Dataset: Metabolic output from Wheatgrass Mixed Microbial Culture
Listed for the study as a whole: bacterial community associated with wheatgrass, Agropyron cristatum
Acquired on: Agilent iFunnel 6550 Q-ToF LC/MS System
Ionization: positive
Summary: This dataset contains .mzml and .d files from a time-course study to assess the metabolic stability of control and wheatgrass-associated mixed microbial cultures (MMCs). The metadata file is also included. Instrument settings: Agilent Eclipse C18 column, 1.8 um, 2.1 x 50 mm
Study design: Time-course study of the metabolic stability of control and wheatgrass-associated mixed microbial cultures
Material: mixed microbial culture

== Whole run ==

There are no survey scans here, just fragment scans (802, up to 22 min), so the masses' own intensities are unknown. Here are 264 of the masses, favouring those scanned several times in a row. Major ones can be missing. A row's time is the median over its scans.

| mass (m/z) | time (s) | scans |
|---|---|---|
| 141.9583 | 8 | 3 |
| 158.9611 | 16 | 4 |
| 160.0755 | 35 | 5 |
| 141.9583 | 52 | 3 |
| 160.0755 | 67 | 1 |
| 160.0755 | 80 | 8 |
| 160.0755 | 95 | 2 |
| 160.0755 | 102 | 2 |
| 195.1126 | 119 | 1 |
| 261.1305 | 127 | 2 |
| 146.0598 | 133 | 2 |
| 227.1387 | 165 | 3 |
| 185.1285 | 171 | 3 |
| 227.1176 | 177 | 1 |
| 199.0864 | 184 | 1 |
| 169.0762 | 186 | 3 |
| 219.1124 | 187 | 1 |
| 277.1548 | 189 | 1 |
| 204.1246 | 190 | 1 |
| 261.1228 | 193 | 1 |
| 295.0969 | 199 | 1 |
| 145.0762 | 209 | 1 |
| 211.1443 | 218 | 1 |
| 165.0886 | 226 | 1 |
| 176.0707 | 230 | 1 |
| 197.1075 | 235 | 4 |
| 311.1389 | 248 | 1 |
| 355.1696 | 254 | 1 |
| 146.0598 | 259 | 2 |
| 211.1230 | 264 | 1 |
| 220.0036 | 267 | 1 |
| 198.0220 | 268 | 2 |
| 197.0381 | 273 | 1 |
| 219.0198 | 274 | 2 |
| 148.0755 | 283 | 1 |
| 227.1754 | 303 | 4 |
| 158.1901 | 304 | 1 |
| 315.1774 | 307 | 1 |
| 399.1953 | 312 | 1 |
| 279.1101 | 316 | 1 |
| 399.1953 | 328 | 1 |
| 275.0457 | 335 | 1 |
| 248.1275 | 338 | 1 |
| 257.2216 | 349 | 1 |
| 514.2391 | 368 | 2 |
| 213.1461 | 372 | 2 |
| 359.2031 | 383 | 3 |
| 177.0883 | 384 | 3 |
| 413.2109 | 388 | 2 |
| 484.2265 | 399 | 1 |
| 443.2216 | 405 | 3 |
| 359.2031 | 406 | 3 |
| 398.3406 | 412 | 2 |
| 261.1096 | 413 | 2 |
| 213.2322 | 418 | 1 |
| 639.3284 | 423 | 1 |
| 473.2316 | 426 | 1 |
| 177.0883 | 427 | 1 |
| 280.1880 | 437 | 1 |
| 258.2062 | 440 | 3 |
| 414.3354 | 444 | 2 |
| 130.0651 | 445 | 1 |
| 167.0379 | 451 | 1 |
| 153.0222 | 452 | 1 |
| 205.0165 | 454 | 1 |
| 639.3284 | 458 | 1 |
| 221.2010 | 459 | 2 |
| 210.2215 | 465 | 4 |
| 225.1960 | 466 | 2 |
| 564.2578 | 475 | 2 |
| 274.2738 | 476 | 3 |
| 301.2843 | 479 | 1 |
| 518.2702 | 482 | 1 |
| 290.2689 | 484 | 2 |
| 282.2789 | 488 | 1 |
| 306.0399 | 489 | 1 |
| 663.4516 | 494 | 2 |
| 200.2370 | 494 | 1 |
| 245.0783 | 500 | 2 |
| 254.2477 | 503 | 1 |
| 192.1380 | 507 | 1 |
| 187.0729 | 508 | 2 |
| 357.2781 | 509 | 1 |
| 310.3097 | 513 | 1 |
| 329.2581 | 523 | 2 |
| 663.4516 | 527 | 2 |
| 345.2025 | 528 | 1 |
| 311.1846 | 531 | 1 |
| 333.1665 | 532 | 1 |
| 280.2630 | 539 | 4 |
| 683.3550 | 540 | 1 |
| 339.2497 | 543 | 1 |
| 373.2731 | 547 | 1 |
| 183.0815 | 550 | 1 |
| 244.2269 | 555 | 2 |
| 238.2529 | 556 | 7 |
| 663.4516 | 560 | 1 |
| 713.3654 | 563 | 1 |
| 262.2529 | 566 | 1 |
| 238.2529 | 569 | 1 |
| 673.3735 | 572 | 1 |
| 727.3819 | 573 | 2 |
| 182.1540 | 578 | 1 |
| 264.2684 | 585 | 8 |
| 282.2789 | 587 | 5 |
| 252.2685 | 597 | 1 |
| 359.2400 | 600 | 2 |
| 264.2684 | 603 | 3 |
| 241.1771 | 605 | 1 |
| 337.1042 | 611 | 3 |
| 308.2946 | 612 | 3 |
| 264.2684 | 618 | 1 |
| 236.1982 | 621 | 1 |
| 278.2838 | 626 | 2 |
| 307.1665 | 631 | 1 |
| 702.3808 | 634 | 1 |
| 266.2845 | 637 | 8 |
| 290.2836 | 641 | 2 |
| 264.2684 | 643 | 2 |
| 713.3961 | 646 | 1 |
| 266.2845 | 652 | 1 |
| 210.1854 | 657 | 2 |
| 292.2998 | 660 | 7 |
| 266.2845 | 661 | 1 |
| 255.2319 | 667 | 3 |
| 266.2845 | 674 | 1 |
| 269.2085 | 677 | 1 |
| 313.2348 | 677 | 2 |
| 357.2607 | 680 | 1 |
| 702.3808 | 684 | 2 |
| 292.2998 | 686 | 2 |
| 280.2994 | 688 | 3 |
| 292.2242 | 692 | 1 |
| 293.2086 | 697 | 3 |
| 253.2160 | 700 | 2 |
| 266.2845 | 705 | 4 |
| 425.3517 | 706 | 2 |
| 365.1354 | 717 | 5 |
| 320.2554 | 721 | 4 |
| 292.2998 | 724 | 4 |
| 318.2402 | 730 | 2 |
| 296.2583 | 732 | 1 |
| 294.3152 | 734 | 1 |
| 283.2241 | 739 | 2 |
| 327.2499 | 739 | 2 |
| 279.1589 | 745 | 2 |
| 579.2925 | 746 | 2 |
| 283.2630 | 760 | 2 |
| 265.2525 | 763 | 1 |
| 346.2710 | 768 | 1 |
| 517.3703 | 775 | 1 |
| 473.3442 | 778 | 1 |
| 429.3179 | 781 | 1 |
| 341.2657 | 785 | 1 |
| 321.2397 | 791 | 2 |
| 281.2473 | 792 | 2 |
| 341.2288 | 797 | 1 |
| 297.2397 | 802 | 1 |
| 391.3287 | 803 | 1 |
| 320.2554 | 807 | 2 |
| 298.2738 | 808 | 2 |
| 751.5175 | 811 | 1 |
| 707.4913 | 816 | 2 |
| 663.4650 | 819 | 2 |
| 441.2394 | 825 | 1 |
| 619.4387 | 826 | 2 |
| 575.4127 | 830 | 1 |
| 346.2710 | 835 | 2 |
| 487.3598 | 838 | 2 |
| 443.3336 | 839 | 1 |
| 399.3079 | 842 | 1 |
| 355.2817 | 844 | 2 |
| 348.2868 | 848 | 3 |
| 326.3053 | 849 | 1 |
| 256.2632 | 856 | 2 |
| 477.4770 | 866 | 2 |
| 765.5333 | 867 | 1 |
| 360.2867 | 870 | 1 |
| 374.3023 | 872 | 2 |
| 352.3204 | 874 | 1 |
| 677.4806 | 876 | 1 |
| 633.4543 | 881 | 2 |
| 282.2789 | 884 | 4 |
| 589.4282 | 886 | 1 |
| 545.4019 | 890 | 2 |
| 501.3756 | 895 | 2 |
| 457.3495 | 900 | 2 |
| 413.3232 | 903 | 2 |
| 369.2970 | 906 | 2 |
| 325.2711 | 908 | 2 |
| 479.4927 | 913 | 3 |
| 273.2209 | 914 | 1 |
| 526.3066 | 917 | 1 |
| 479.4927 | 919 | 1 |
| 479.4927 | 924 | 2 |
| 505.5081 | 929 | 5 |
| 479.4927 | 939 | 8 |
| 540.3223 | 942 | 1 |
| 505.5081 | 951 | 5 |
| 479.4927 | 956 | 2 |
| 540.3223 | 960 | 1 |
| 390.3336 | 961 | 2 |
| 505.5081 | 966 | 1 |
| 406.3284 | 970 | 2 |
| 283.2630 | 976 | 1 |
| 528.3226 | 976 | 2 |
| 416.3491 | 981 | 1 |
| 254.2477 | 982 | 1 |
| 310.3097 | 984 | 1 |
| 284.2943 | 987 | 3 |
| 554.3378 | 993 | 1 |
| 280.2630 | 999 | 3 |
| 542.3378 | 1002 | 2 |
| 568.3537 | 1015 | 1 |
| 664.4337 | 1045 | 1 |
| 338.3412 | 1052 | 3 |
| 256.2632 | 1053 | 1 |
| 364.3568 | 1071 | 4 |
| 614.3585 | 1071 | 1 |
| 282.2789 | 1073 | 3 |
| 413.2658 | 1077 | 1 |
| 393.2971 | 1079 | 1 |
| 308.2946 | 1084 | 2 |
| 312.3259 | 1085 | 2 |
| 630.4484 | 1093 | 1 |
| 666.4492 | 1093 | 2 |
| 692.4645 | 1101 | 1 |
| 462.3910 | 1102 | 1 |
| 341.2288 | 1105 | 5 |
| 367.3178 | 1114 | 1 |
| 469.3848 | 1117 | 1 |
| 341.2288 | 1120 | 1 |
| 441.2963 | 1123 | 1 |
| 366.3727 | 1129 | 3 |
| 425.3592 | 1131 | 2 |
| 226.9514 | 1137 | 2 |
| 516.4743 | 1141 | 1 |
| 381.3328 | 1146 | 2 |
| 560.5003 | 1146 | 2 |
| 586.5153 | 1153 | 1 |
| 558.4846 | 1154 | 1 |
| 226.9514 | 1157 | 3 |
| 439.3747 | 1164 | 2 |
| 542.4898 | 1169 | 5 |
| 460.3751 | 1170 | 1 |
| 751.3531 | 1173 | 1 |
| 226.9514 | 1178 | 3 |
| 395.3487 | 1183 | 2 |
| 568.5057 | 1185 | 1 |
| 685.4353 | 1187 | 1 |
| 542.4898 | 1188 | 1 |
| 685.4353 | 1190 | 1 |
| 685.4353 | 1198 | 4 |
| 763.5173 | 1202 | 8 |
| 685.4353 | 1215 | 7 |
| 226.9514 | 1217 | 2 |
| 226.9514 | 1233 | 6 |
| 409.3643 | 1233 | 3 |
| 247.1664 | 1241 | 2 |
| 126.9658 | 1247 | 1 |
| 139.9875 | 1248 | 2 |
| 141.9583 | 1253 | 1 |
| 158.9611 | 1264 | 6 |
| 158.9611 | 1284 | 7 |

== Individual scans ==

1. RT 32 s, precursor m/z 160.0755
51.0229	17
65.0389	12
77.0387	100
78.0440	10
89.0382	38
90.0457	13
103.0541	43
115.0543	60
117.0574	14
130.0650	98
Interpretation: Likely formula C10H9NO ([M+H]+, ion C10H10NO+).
Fragment ions: 130.0650 C9H8N+ (loss of CH2O); 115.0543 C9H7+ (loss of CH3NO); 103.0541 C8H7+ (loss of C2H3NO); 90.0457 C7H6+•; 89.0382 C7H5+ (loss of C3H5NO); 77.0387 C6H5+ (loss of C4H5NO); 65.0389 C5H5+ (loss of C5H5NO); 51.0229 C4H3+

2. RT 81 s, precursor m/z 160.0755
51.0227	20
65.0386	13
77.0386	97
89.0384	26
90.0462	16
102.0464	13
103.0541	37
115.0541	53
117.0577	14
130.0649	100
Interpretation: Likely formula C10H9NO ([M+H]+, ion C10H10NO+).
Fragment ions: 130.0649 C9H8N+ (loss of CH2O); 115.0541 C9H7+ (loss of CH3NO); 103.0541 C8H7+ (loss of C2H3NO); 102.0464 C8H6+•; 90.0462 C7H6+•; 89.0384 C7H5+ (loss of C3H5NO); 77.0386 C6H5+ (loss of C4H5NO); 65.0386 C5H5+ (loss of C5H5NO); 51.0227 C4H3+

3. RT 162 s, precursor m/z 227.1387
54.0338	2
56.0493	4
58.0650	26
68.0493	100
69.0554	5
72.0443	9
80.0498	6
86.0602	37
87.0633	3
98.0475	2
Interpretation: Tentative: cyclo(L-Leu-L-4-Hyp) (C11H18N2O3, [M+H]+), CC(C)CC1NC(=O)C2CC(O)CN2C1=O, or a close isomer.
Fragment ions: 86.0602 C4H8NO+; 80.0498 C5H6N+; 72.0443 C3H6NO+; 68.0493 C4H6N+; 58.0650 C3H8N+; 56.0493 C3H6N+

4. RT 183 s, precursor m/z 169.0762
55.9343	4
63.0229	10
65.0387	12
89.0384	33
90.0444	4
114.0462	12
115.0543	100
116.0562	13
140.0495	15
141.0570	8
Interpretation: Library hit: Norharman; C11H8N2; [M+H]+; c1ccc2c(c1)[nH]c1cnccc12.
Fragment ions: 140.0495 C10H6N+ (loss of CH3N); 115.0543 C9H7+ (loss of C2H2N2); 114.0462 C9H6+•; 89.0384 C7H5+ (loss of C4H4N2); 63.0229 C5H3+

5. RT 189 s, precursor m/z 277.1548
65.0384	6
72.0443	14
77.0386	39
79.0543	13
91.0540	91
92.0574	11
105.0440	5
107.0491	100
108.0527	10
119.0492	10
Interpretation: [M+H]+ of C15H20N2O3. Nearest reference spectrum Cyclo(Tyr-Leu), CC(C)CC1NC(=O)C(Cc2ccc(O)cc2)NC1=O; the fit is partial, so an isomer is as likely.
Fragment ions: 119.0492 C8H7O+; 107.0491 C7H7O+; 91.0540 C7H7+; 79.0543 C6H7+; 77.0386 C6H5+; 72.0443 C3H6NO+

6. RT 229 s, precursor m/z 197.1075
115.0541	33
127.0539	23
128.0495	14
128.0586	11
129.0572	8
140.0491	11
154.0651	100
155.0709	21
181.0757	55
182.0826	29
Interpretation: Likely formula C13H12N2 ([M+H]+, ion C13H13N2+).
Chance of each structure for C13H12N2 [M+H]+: Ethylbeta-carboline, CCc1nccc2c1[nH]c1ccccc12, p=44%; other, p=56%
Fragment ions: 182.0826 C12H10N2+•; 181.0757 C12H9N2+ (loss of CH4); 154.0651 C11H8N+ (loss of C2H5N); 140.0491 C10H6N+ (loss of C3H7N); 128.0495 C9H6N+ (loss of C4H7N); 127.0539 C10H7+ (loss of C3H6N2); 115.0541 C9H7+ (loss of C4H6N2)

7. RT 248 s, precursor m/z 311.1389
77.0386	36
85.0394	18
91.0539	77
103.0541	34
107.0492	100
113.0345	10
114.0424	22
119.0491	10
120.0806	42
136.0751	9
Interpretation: Tentatively cyclo(L-Tyr-Phe), O=C1NC(Cc2ccc(O)cc2)C(=O)NC1Cc1ccccc1 or a related isomer (C18H18N2O3, [M+H]+).
Chance of each structure for C18H18N2O3 [M+H]+: cyclo(L-Tyr-Phe), O=C1NC(Cc2ccc(O)cc2)C(=O)NC1Cc1ccccc1, p=33%; other, p=67%
Fragment ions: 136.0751 C8H10NO+; 120.0806 C8H10N+; 119.0491 C8H7O+; 113.0345 C4H5N2O2+; 107.0492 C7H7O+; 103.0541 C8H7+; 91.0539 C7H7+; 85.0394 C3H5N2O+; 77.0386 C6H5+

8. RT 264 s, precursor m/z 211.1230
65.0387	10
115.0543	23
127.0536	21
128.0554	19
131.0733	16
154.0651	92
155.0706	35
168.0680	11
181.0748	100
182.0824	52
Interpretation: Tentatively 1-propyl-9H-pyrido[3,4-b]indole, CCCc1nccc2c1[nH]c1ccccc12 (C14H14N2, [M+H]+). A better scan would help confirm this.
Chance of each structure for C14H14N2 [M+H]+: 1-propyl-9H-pyrido[3,4-b]indole, CCCc1nccc2c1[nH]c1ccccc12, p=61%; other, p=39%
Fragment ions: 181.0748 C12H9N2+ (loss of C2H6); 168.0680 C11H8N2+•; 154.0651 C11H8N+ (loss of C3H7N); 131.0733 C9H9N+•; 127.0536 C10H7+ (loss of C4H8N2); 115.0543 C9H7+ (loss of C5H8N2); 65.0387 C5H5+

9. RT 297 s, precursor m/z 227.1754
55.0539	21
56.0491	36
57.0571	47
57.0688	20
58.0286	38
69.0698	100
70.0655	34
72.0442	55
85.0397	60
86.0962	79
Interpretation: Likely formula C12H22N2O2 ([M+H]+, ion C12H23N2O2+).
Fragment ions: 86.0962 C5H12N+; 85.0397 C3H5N2O+; 72.0442 C3H6NO+; 70.0655 C4H8N+; 69.0698 C5H9+; 58.0286 C2H4NO+; 57.0688 C4H9+; 56.0491 C3H6N+; 55.0539 C4H7+

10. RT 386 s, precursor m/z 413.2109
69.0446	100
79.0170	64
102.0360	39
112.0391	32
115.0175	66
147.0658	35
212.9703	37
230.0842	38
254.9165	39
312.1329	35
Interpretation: Tentatively Hexa(methoxymethyl)melamine, COCN(COC)c1nc(N(COC)COC)nc(N(COC)COC)n1 (C15H30N6O6, [M+Na]+). A better scan would help confirm this.
Chance of each structure for C15H30N6O6 [M+Na]+: Hexa(methoxymethyl)melamine, COCN(COC)c1nc(N(COC)COC)nc(N(COC)COC)n1, p=70%; other, p=30%
Fragment ions: 112.0391 C5H6NO2+; 79.0170 C5H3O+; 69.0446 C3H5N2+

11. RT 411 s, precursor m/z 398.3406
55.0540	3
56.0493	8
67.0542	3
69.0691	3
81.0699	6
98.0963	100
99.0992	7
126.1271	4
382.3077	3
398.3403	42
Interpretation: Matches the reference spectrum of Solanidine. Formula C27H43NO, ion [M+H]+, structure CC1CCC2C(C)C3C(CC4C5CC=C6CC(O)CCC6(C)C5CCC43C)N2C1.
Fragment ions: 398.3403 precursor; 126.1271 C8H16N+; 98.0963 C6H12N+; 81.0699 C6H9+; 69.0691 C5H9+; 67.0542 C5H7+; 56.0493 C3H6N+; 55.0540 C4H7+

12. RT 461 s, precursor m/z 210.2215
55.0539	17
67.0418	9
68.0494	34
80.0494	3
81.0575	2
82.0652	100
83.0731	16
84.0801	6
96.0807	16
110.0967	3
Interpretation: Likely formula C14H27N ([M+H]+, ion C14H28N+).
Chance of each structure for C14H27N [M+H]+: 5-decyl-2,3-dihydro-1H-pyrrole, CCCCCCCCCCC1=CCCN1, p=19%; CCCCCCCCCC1CCN=C1C (in silico), p=15%; other, p=66%
Fragment ions: 96.0807 C6H10N+; 84.0801 C5H10N+; 82.0652 C5H8N+; 68.0494 C4H6N+; 55.0539 C4H7+

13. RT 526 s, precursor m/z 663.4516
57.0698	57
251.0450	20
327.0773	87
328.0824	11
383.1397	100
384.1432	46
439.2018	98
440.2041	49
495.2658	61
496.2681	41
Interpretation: [M+H]+ of C42H63O4P; probably Tris(2,4-di-tert-butylphenyl)phosphate, CC(C)(C)c1ccc(OP(=O)(Oc2ccc(C(C)(C)C)cc2C(C)(C)C)Oc2ccc(C(C)(C)C)cc2C(C)(C)C)c(C(C)(C)C)c1 or a near isomer. Likely class: Organic phosphoric acids and derivatives.
Chance of each structure for C42H63O4P [M+H]+: Tris(2,4-di-tert-butylphenyl)phosphate, CC(C)(C)c1ccc(OP(=O)(Oc2ccc(C(C)(C)C)cc2C(C)(C)C)Oc2ccc(C(C)(C)C)cc2C(C)(C)C)c(C(C)(C)C)c1, p=40%; tris(3,5-ditert-butylphenyl) phosphate, CC(C)(C)c1cc(OP(=O)(Oc2cc(C(C)(C)C)cc(C(C)(C)C)c2)Oc2cc(C(C)(C)C)cc(C(C)(C)C)c2)cc(C(C)(C)C)c1, p=3%; other, p=57%
Fragment ions: 495.2658 C30H40O4P+; 439.2018 C26H32O4P+; 383.1397 C22H24O4P+; 327.0773 C18H16O4P+; 57.0698 C4H9+

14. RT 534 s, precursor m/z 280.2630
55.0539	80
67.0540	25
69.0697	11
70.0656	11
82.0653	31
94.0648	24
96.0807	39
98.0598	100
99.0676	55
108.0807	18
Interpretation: Likely formula C18H33NO ([M+H]+, ion C18H34NO+).
Fragment ions: 108.0807 C7H10N+; 98.0598 C5H8NO+; 96.0807 C6H10N+; 94.0648 C6H8N+; 82.0653 C5H8N+; 70.0656 C4H8N+; 69.0697 C5H9+; 67.0540 C5H7+; 55.0539 C4H7+

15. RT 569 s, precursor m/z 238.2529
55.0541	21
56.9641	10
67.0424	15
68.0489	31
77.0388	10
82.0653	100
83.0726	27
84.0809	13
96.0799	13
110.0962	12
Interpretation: Tentatively 5-methyl-4-undecyl-3,4-dihydro-2H-pyrrole, CCCCCCCCCCCC1CCN=C1C or a related isomer (C16H31N, [M+H]+).
Fragment ions: 110.0962 C7H12N+; 96.0799 C6H10N+; 84.0809 C5H10N+; 82.0653 C5H8N+; 68.0489 C4H6N+; 55.0541 C4H7+

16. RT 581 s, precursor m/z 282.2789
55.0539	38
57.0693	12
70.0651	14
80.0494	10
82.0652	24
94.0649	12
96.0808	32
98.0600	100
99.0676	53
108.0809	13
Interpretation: Likely formula C18H35NO ([M+H]+, ion C18H36NO+).
Fragment ions: 108.0809 C7H10N+; 98.0600 C5H8NO+; 96.0808 C6H10N+; 94.0649 C6H8N+; 82.0652 C5H8N+; 80.0494 C5H6N+; 70.0651 C4H8N+; 57.0693 C4H9+; 55.0539 C4H7+

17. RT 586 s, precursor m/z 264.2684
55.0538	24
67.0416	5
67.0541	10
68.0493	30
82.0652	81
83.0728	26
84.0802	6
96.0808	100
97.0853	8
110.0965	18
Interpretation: Comes out with scan 16, and the two masses fit one molecule, C18H35NO, as [M+H]+ there and [M+H-H2O]+ here. The ion is then C18H34N+.
Fragment ions: 110.0965 C7H12N+; 96.0808 C6H10N+; 84.0802 C5H10N+; 82.0652 C5H8N+; 68.0493 C4H6N+; 67.0541 C5H7+; 55.0538 C4H7+

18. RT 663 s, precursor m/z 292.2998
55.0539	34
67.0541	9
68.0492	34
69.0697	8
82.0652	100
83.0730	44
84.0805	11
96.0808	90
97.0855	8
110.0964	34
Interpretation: Likely formula C20H37N ([M+H]+, ion C20H38N+).
Chance of each structure for C20H37N [M+H]+: CCCCCCC=CCCCCCCCC1CCN=C1C (in silico), p=10%; other, p=90%
Fragment ions: 110.0964 C7H12N+; 96.0808 C6H10N+; 84.0805 C5H10N+; 82.0652 C5H8N+; 69.0697 C5H9+; 68.0492 C4H6N+; 67.0541 C5H7+; 55.0539 C4H7+

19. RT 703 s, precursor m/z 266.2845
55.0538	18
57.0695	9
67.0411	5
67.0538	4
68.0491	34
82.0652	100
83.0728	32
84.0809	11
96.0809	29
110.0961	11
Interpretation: Tentatively 5-methyl-4-tridecyl-3,4-dihydro-2H-pyrrole, CCCCCCCCCCCCCC1CCN=C1C or a related isomer (C18H35N, [M+H]+).
Fragment ions: 110.0961 C7H12N+; 96.0809 C6H10N+; 84.0809 C5H10N+; 82.0652 C5H8N+; 68.0491 C4H6N+; 67.0538 C5H7+; 57.0695 C4H9+; 55.0538 C4H7+

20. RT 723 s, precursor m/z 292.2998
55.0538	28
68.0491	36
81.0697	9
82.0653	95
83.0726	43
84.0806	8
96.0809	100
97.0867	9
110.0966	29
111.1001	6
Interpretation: Likely formula C20H37N ([M+H]+, ion C20H38N+).
Chance of each structure for C20H37N [M+H]+: CCCCCCC=CCCCCCCCC1CCN=C1C (in silico), p=10%; other, p=90%
Fragment ions: 110.0966 C7H12N+; 96.0809 C6H10N+; 84.0806 C5H10N+; 82.0653 C5H8N+; 81.0697 C6H9+; 68.0491 C4H6N+; 55.0538 C4H7+

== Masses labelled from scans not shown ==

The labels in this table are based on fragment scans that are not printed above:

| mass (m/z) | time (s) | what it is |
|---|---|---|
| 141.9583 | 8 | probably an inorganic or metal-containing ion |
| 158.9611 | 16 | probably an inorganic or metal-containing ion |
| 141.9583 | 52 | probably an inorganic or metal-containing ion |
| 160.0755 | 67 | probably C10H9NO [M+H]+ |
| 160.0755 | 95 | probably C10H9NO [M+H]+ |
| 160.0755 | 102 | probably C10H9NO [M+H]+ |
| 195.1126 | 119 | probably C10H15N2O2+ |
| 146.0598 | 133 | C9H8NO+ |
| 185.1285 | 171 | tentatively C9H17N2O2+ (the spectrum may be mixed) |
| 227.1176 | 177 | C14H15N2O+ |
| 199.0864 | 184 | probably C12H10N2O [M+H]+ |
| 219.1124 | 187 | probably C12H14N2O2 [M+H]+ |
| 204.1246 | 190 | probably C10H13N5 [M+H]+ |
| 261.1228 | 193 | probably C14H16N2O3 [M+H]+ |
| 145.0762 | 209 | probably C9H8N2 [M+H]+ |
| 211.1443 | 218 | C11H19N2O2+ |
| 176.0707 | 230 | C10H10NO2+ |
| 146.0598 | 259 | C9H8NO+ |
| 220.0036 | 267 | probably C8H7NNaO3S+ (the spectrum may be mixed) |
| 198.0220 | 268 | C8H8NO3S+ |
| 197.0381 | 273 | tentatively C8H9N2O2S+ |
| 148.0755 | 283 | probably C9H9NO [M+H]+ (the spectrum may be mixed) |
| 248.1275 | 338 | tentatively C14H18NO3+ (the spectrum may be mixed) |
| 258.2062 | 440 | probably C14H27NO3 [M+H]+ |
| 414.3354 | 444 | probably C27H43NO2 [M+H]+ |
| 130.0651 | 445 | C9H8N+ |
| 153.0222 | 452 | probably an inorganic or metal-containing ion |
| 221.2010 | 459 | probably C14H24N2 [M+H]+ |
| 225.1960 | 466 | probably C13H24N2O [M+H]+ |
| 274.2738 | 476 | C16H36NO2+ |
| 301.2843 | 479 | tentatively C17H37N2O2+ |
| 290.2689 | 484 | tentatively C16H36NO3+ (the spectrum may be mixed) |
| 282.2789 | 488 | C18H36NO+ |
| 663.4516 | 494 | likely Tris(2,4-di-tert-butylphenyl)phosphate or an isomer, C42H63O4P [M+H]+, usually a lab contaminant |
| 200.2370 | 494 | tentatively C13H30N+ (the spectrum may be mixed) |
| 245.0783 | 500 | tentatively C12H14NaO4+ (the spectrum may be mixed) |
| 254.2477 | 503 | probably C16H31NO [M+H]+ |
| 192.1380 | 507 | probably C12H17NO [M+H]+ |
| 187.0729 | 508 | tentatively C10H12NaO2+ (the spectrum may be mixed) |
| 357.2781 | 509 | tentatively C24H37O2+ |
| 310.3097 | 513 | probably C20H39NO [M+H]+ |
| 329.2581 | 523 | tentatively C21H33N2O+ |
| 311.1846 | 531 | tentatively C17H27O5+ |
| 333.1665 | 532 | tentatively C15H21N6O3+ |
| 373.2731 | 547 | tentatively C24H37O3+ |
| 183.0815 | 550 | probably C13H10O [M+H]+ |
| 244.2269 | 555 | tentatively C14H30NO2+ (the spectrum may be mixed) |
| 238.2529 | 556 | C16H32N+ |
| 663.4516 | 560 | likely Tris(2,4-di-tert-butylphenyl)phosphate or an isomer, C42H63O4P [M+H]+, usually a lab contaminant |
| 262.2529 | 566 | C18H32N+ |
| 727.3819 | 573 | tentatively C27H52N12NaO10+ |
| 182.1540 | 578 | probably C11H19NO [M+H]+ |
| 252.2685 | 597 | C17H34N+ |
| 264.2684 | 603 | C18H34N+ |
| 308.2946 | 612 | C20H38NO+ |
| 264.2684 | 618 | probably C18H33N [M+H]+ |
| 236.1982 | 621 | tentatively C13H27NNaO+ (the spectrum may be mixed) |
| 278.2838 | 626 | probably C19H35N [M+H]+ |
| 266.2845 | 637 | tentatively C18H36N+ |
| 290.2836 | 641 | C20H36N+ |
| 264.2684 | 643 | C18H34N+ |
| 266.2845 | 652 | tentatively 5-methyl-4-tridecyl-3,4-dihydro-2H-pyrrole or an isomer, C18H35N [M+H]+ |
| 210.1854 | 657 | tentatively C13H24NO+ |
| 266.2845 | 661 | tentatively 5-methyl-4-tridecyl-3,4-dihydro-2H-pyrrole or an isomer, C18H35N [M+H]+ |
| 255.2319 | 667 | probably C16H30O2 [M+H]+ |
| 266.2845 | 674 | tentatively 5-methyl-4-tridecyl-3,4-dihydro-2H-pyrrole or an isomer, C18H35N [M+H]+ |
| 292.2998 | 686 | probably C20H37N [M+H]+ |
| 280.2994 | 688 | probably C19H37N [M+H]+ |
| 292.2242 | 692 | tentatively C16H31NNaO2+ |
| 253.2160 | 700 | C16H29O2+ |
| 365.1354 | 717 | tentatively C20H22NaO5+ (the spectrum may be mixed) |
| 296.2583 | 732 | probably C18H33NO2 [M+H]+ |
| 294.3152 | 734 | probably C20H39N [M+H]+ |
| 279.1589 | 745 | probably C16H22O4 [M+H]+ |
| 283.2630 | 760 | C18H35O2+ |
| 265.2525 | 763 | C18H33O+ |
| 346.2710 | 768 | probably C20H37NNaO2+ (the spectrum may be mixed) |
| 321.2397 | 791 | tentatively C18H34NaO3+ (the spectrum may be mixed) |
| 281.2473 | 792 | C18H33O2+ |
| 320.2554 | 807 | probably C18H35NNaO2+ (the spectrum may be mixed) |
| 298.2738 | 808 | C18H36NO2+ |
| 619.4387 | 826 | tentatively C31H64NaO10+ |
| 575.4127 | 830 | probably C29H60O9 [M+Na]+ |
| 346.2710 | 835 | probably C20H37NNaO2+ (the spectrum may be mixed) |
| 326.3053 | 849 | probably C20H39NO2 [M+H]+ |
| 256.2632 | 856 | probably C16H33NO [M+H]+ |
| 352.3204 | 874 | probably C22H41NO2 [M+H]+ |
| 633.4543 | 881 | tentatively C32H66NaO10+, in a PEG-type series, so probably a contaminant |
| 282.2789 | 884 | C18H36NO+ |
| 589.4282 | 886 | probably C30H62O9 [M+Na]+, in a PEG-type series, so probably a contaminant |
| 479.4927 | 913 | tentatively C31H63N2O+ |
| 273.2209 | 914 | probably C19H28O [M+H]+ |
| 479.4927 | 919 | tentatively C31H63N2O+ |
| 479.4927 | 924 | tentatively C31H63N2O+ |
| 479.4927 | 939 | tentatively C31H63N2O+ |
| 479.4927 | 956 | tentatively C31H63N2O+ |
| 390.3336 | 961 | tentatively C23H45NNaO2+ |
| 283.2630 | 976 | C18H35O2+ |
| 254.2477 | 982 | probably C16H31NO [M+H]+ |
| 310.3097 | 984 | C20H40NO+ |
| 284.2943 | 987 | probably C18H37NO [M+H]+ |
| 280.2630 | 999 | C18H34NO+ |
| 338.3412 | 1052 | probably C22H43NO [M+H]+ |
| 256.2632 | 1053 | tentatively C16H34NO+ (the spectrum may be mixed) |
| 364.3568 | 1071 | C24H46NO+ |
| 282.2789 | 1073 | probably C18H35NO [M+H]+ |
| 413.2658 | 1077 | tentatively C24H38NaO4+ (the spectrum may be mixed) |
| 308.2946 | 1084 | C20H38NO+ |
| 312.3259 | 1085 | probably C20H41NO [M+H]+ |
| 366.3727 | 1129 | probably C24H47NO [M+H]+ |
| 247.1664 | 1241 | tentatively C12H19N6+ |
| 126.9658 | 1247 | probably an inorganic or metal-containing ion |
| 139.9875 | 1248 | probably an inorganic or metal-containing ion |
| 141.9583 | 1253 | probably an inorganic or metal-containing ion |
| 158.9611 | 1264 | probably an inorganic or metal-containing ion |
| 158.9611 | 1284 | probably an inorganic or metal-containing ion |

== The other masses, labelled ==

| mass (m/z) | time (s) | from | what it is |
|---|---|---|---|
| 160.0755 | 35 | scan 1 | probably C10H9NO [M+H]+ |
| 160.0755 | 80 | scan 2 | probably C10H9NO [M+H]+ |
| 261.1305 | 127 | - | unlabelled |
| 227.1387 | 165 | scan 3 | tentatively cyclo(L-Leu-L-4-Hyp) or an isomer, C11H18N2O3 [M+H]+ |
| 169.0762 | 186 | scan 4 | putatively Norharman, C11H8N2 [M+H]+ |
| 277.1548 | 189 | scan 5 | tentatively Cyclo(Tyr-Leu) or an isomer, C15H20N2O3 [M+H]+ |
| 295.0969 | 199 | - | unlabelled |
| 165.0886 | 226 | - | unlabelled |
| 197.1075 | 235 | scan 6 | probably C13H12N2 [M+H]+ |
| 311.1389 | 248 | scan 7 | tentatively cyclo(L-Tyr-Phe) or an isomer, C18H18N2O3 [M+H]+ |
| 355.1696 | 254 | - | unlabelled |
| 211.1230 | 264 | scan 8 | tentatively 1-propyl-9H-pyrido[3,4-b]indole, C14H14N2 [M+H]+ |
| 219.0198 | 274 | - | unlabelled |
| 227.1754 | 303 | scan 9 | probably C12H22N2O2 [M+H]+ |
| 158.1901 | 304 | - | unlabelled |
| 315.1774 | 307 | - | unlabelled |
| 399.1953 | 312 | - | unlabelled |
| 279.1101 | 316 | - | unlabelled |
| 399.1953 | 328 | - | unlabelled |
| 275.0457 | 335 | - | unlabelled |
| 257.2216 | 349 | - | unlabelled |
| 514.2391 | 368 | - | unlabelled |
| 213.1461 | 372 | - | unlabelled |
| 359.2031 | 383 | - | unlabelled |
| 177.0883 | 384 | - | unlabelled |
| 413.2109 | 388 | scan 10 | tentatively Hexa(methoxymethyl)melamine, C15H30N6O6 [M+Na]+, usually a lab contaminant |
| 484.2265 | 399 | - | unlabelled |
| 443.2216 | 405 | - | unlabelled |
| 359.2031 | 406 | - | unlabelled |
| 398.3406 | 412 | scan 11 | putatively Solanidine, C27H43NO [M+H]+ |
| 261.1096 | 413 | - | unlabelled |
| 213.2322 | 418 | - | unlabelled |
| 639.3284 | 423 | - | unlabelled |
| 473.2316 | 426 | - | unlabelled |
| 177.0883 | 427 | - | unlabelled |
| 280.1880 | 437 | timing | probably [M+Na]+ of the molecule that gives 258.2062 (C14H27NO3) |
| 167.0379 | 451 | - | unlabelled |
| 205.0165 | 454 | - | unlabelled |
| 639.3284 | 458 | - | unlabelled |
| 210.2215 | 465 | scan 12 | probably C14H27N [M+H]+ |
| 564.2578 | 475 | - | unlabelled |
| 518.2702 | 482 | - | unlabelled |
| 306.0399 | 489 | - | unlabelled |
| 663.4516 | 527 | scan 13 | likely Tris(2,4-di-tert-butylphenyl)phosphate or an isomer, C42H63O4P [M+H]+, usually a lab contaminant |
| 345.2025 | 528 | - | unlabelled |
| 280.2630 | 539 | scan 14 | probably C18H33NO [M+H]+ |
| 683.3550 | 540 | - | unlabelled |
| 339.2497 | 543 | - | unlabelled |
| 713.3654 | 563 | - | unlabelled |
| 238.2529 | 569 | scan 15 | tentatively 5-methyl-4-undecyl-3,4-dihydro-2H-pyrrole or an isomer, C16H31N [M+H]+ |
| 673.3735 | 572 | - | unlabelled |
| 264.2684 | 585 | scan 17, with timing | probably [M+H-H2O]+ of the molecule that gives 282.2789 (C18H35NO) |
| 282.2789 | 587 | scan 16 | probably C18H35NO [M+H]+ |
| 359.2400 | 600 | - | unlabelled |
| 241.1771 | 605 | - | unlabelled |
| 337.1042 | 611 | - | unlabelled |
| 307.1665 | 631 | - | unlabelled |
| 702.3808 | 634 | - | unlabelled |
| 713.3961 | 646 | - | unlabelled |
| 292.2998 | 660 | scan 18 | probably C20H37N [M+H]+ |
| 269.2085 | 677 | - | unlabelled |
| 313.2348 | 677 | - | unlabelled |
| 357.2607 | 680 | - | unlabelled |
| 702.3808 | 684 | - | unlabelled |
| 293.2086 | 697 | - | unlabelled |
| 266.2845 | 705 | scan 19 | tentatively 5-methyl-4-tridecyl-3,4-dihydro-2H-pyrrole or an isomer, C18H35N [M+H]+ |
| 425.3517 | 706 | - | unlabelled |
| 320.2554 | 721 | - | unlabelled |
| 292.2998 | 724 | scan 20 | probably C20H37N [M+H]+ |
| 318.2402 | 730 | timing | probably [M+Na]+ of the molecule that gives 296.2583 (C18H33NO2) |
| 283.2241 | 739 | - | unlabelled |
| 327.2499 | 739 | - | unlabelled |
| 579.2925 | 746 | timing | probably [2M+Na]+ of the molecule that gives 279.1589 (C16H22O4) |
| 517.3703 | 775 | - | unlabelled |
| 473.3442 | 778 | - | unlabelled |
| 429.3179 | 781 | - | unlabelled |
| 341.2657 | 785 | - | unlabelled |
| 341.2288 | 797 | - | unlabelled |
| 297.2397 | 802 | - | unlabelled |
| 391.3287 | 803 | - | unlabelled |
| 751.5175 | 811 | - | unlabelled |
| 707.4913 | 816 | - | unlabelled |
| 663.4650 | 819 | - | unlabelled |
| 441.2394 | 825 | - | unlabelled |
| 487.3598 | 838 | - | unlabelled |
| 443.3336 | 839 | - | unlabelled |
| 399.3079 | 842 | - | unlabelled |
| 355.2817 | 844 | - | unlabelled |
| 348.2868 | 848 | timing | probably [M+Na]+ of the molecule that gives 326.3053 (C20H39NO2) |
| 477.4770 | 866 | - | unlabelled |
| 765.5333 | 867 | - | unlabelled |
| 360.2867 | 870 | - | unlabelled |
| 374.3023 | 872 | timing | probably [M+Na]+ of the molecule that gives 352.3204 (C22H41NO2) |
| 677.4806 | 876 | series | likely a PEG-type polymer or detergent, in a series 44.026 Da apart in neutral mass |
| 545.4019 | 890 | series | likely a PEG-type polymer or detergent, in a series 44.026 Da apart in neutral mass |
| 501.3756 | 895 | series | likely a PEG-type polymer or detergent, in a series 44.026 Da apart in neutral mass |
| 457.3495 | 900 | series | likely a PEG-type polymer or detergent, in a series 44.026 Da apart in neutral mass |
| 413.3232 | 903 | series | likely a PEG-type polymer or detergent, in a series 44.026 Da apart in neutral mass |
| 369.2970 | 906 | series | likely a PEG-type polymer or detergent, in a series 44.026 Da apart in neutral mass |
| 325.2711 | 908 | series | likely a PEG-type polymer or detergent, in a series 44.026 Da apart in neutral mass |
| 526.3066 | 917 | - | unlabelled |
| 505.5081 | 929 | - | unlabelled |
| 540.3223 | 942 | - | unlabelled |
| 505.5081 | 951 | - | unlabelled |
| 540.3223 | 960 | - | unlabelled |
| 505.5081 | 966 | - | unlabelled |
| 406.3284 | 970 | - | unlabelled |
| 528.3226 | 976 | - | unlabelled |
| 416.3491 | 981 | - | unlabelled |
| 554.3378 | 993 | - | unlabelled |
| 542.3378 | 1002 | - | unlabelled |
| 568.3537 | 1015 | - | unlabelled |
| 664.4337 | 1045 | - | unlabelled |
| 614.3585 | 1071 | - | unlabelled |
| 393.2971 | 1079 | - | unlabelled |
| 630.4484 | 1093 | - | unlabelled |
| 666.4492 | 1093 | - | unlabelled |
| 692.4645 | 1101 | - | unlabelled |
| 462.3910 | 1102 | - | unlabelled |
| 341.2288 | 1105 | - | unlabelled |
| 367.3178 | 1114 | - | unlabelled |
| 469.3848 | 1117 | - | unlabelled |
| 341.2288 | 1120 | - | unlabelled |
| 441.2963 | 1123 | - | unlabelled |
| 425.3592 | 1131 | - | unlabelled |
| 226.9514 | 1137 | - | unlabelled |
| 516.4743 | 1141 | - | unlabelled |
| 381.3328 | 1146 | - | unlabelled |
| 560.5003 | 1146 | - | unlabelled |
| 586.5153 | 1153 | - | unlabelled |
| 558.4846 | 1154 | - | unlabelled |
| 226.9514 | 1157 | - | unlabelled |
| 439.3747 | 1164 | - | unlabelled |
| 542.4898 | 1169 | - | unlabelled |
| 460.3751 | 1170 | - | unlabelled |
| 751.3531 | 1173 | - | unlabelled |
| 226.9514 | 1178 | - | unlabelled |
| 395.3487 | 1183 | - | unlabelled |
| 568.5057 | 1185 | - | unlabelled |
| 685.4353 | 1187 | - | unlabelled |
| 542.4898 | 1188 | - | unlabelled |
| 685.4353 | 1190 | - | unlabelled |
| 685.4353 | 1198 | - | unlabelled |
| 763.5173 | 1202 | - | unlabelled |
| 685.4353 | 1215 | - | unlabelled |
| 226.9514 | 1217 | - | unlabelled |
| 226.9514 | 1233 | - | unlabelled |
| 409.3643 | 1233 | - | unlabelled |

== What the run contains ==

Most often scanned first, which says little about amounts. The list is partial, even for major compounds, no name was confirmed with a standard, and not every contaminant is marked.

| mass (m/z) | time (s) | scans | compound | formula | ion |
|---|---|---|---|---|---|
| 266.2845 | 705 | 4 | tentatively 5-methyl-4-tridecyl-3,4-dihydro-2H-pyrrole or an isomer | C18H35N | [M+H]+ |
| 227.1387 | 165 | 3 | tentatively cyclo(L-Leu-L-4-Hyp) or an isomer | C11H18N2O3 | [M+H]+ |
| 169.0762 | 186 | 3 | putatively Norharman | C11H8N2 | [M+H]+ |
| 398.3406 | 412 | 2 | putatively Solanidine | C27H43NO | [M+H]+ |
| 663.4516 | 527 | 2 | likely Tris(2,4-di-tert-butylphenyl)phosphate or an isomer, usually a lab contaminant | C42H63O4P | [M+H]+ |
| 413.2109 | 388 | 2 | tentatively Hexa(methoxymethyl)melamine, usually a lab contaminant | C15H30N6O6 | [M+Na]+ |
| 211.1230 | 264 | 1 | tentatively 1-propyl-9H-pyrido[3,4-b]indole | C14H14N2 | [M+H]+ |
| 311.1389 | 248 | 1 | tentatively cyclo(L-Tyr-Phe) or an isomer | C18H18N2O3 | [M+H]+ |
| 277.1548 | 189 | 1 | tentatively Cyclo(Tyr-Leu) or an isomer | C15H20N2O3 | [M+H]+ |
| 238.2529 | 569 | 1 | tentatively 5-methyl-4-undecyl-3,4-dihydro-2H-pyrrole or an isomer | C16H31N | [M+H]+ |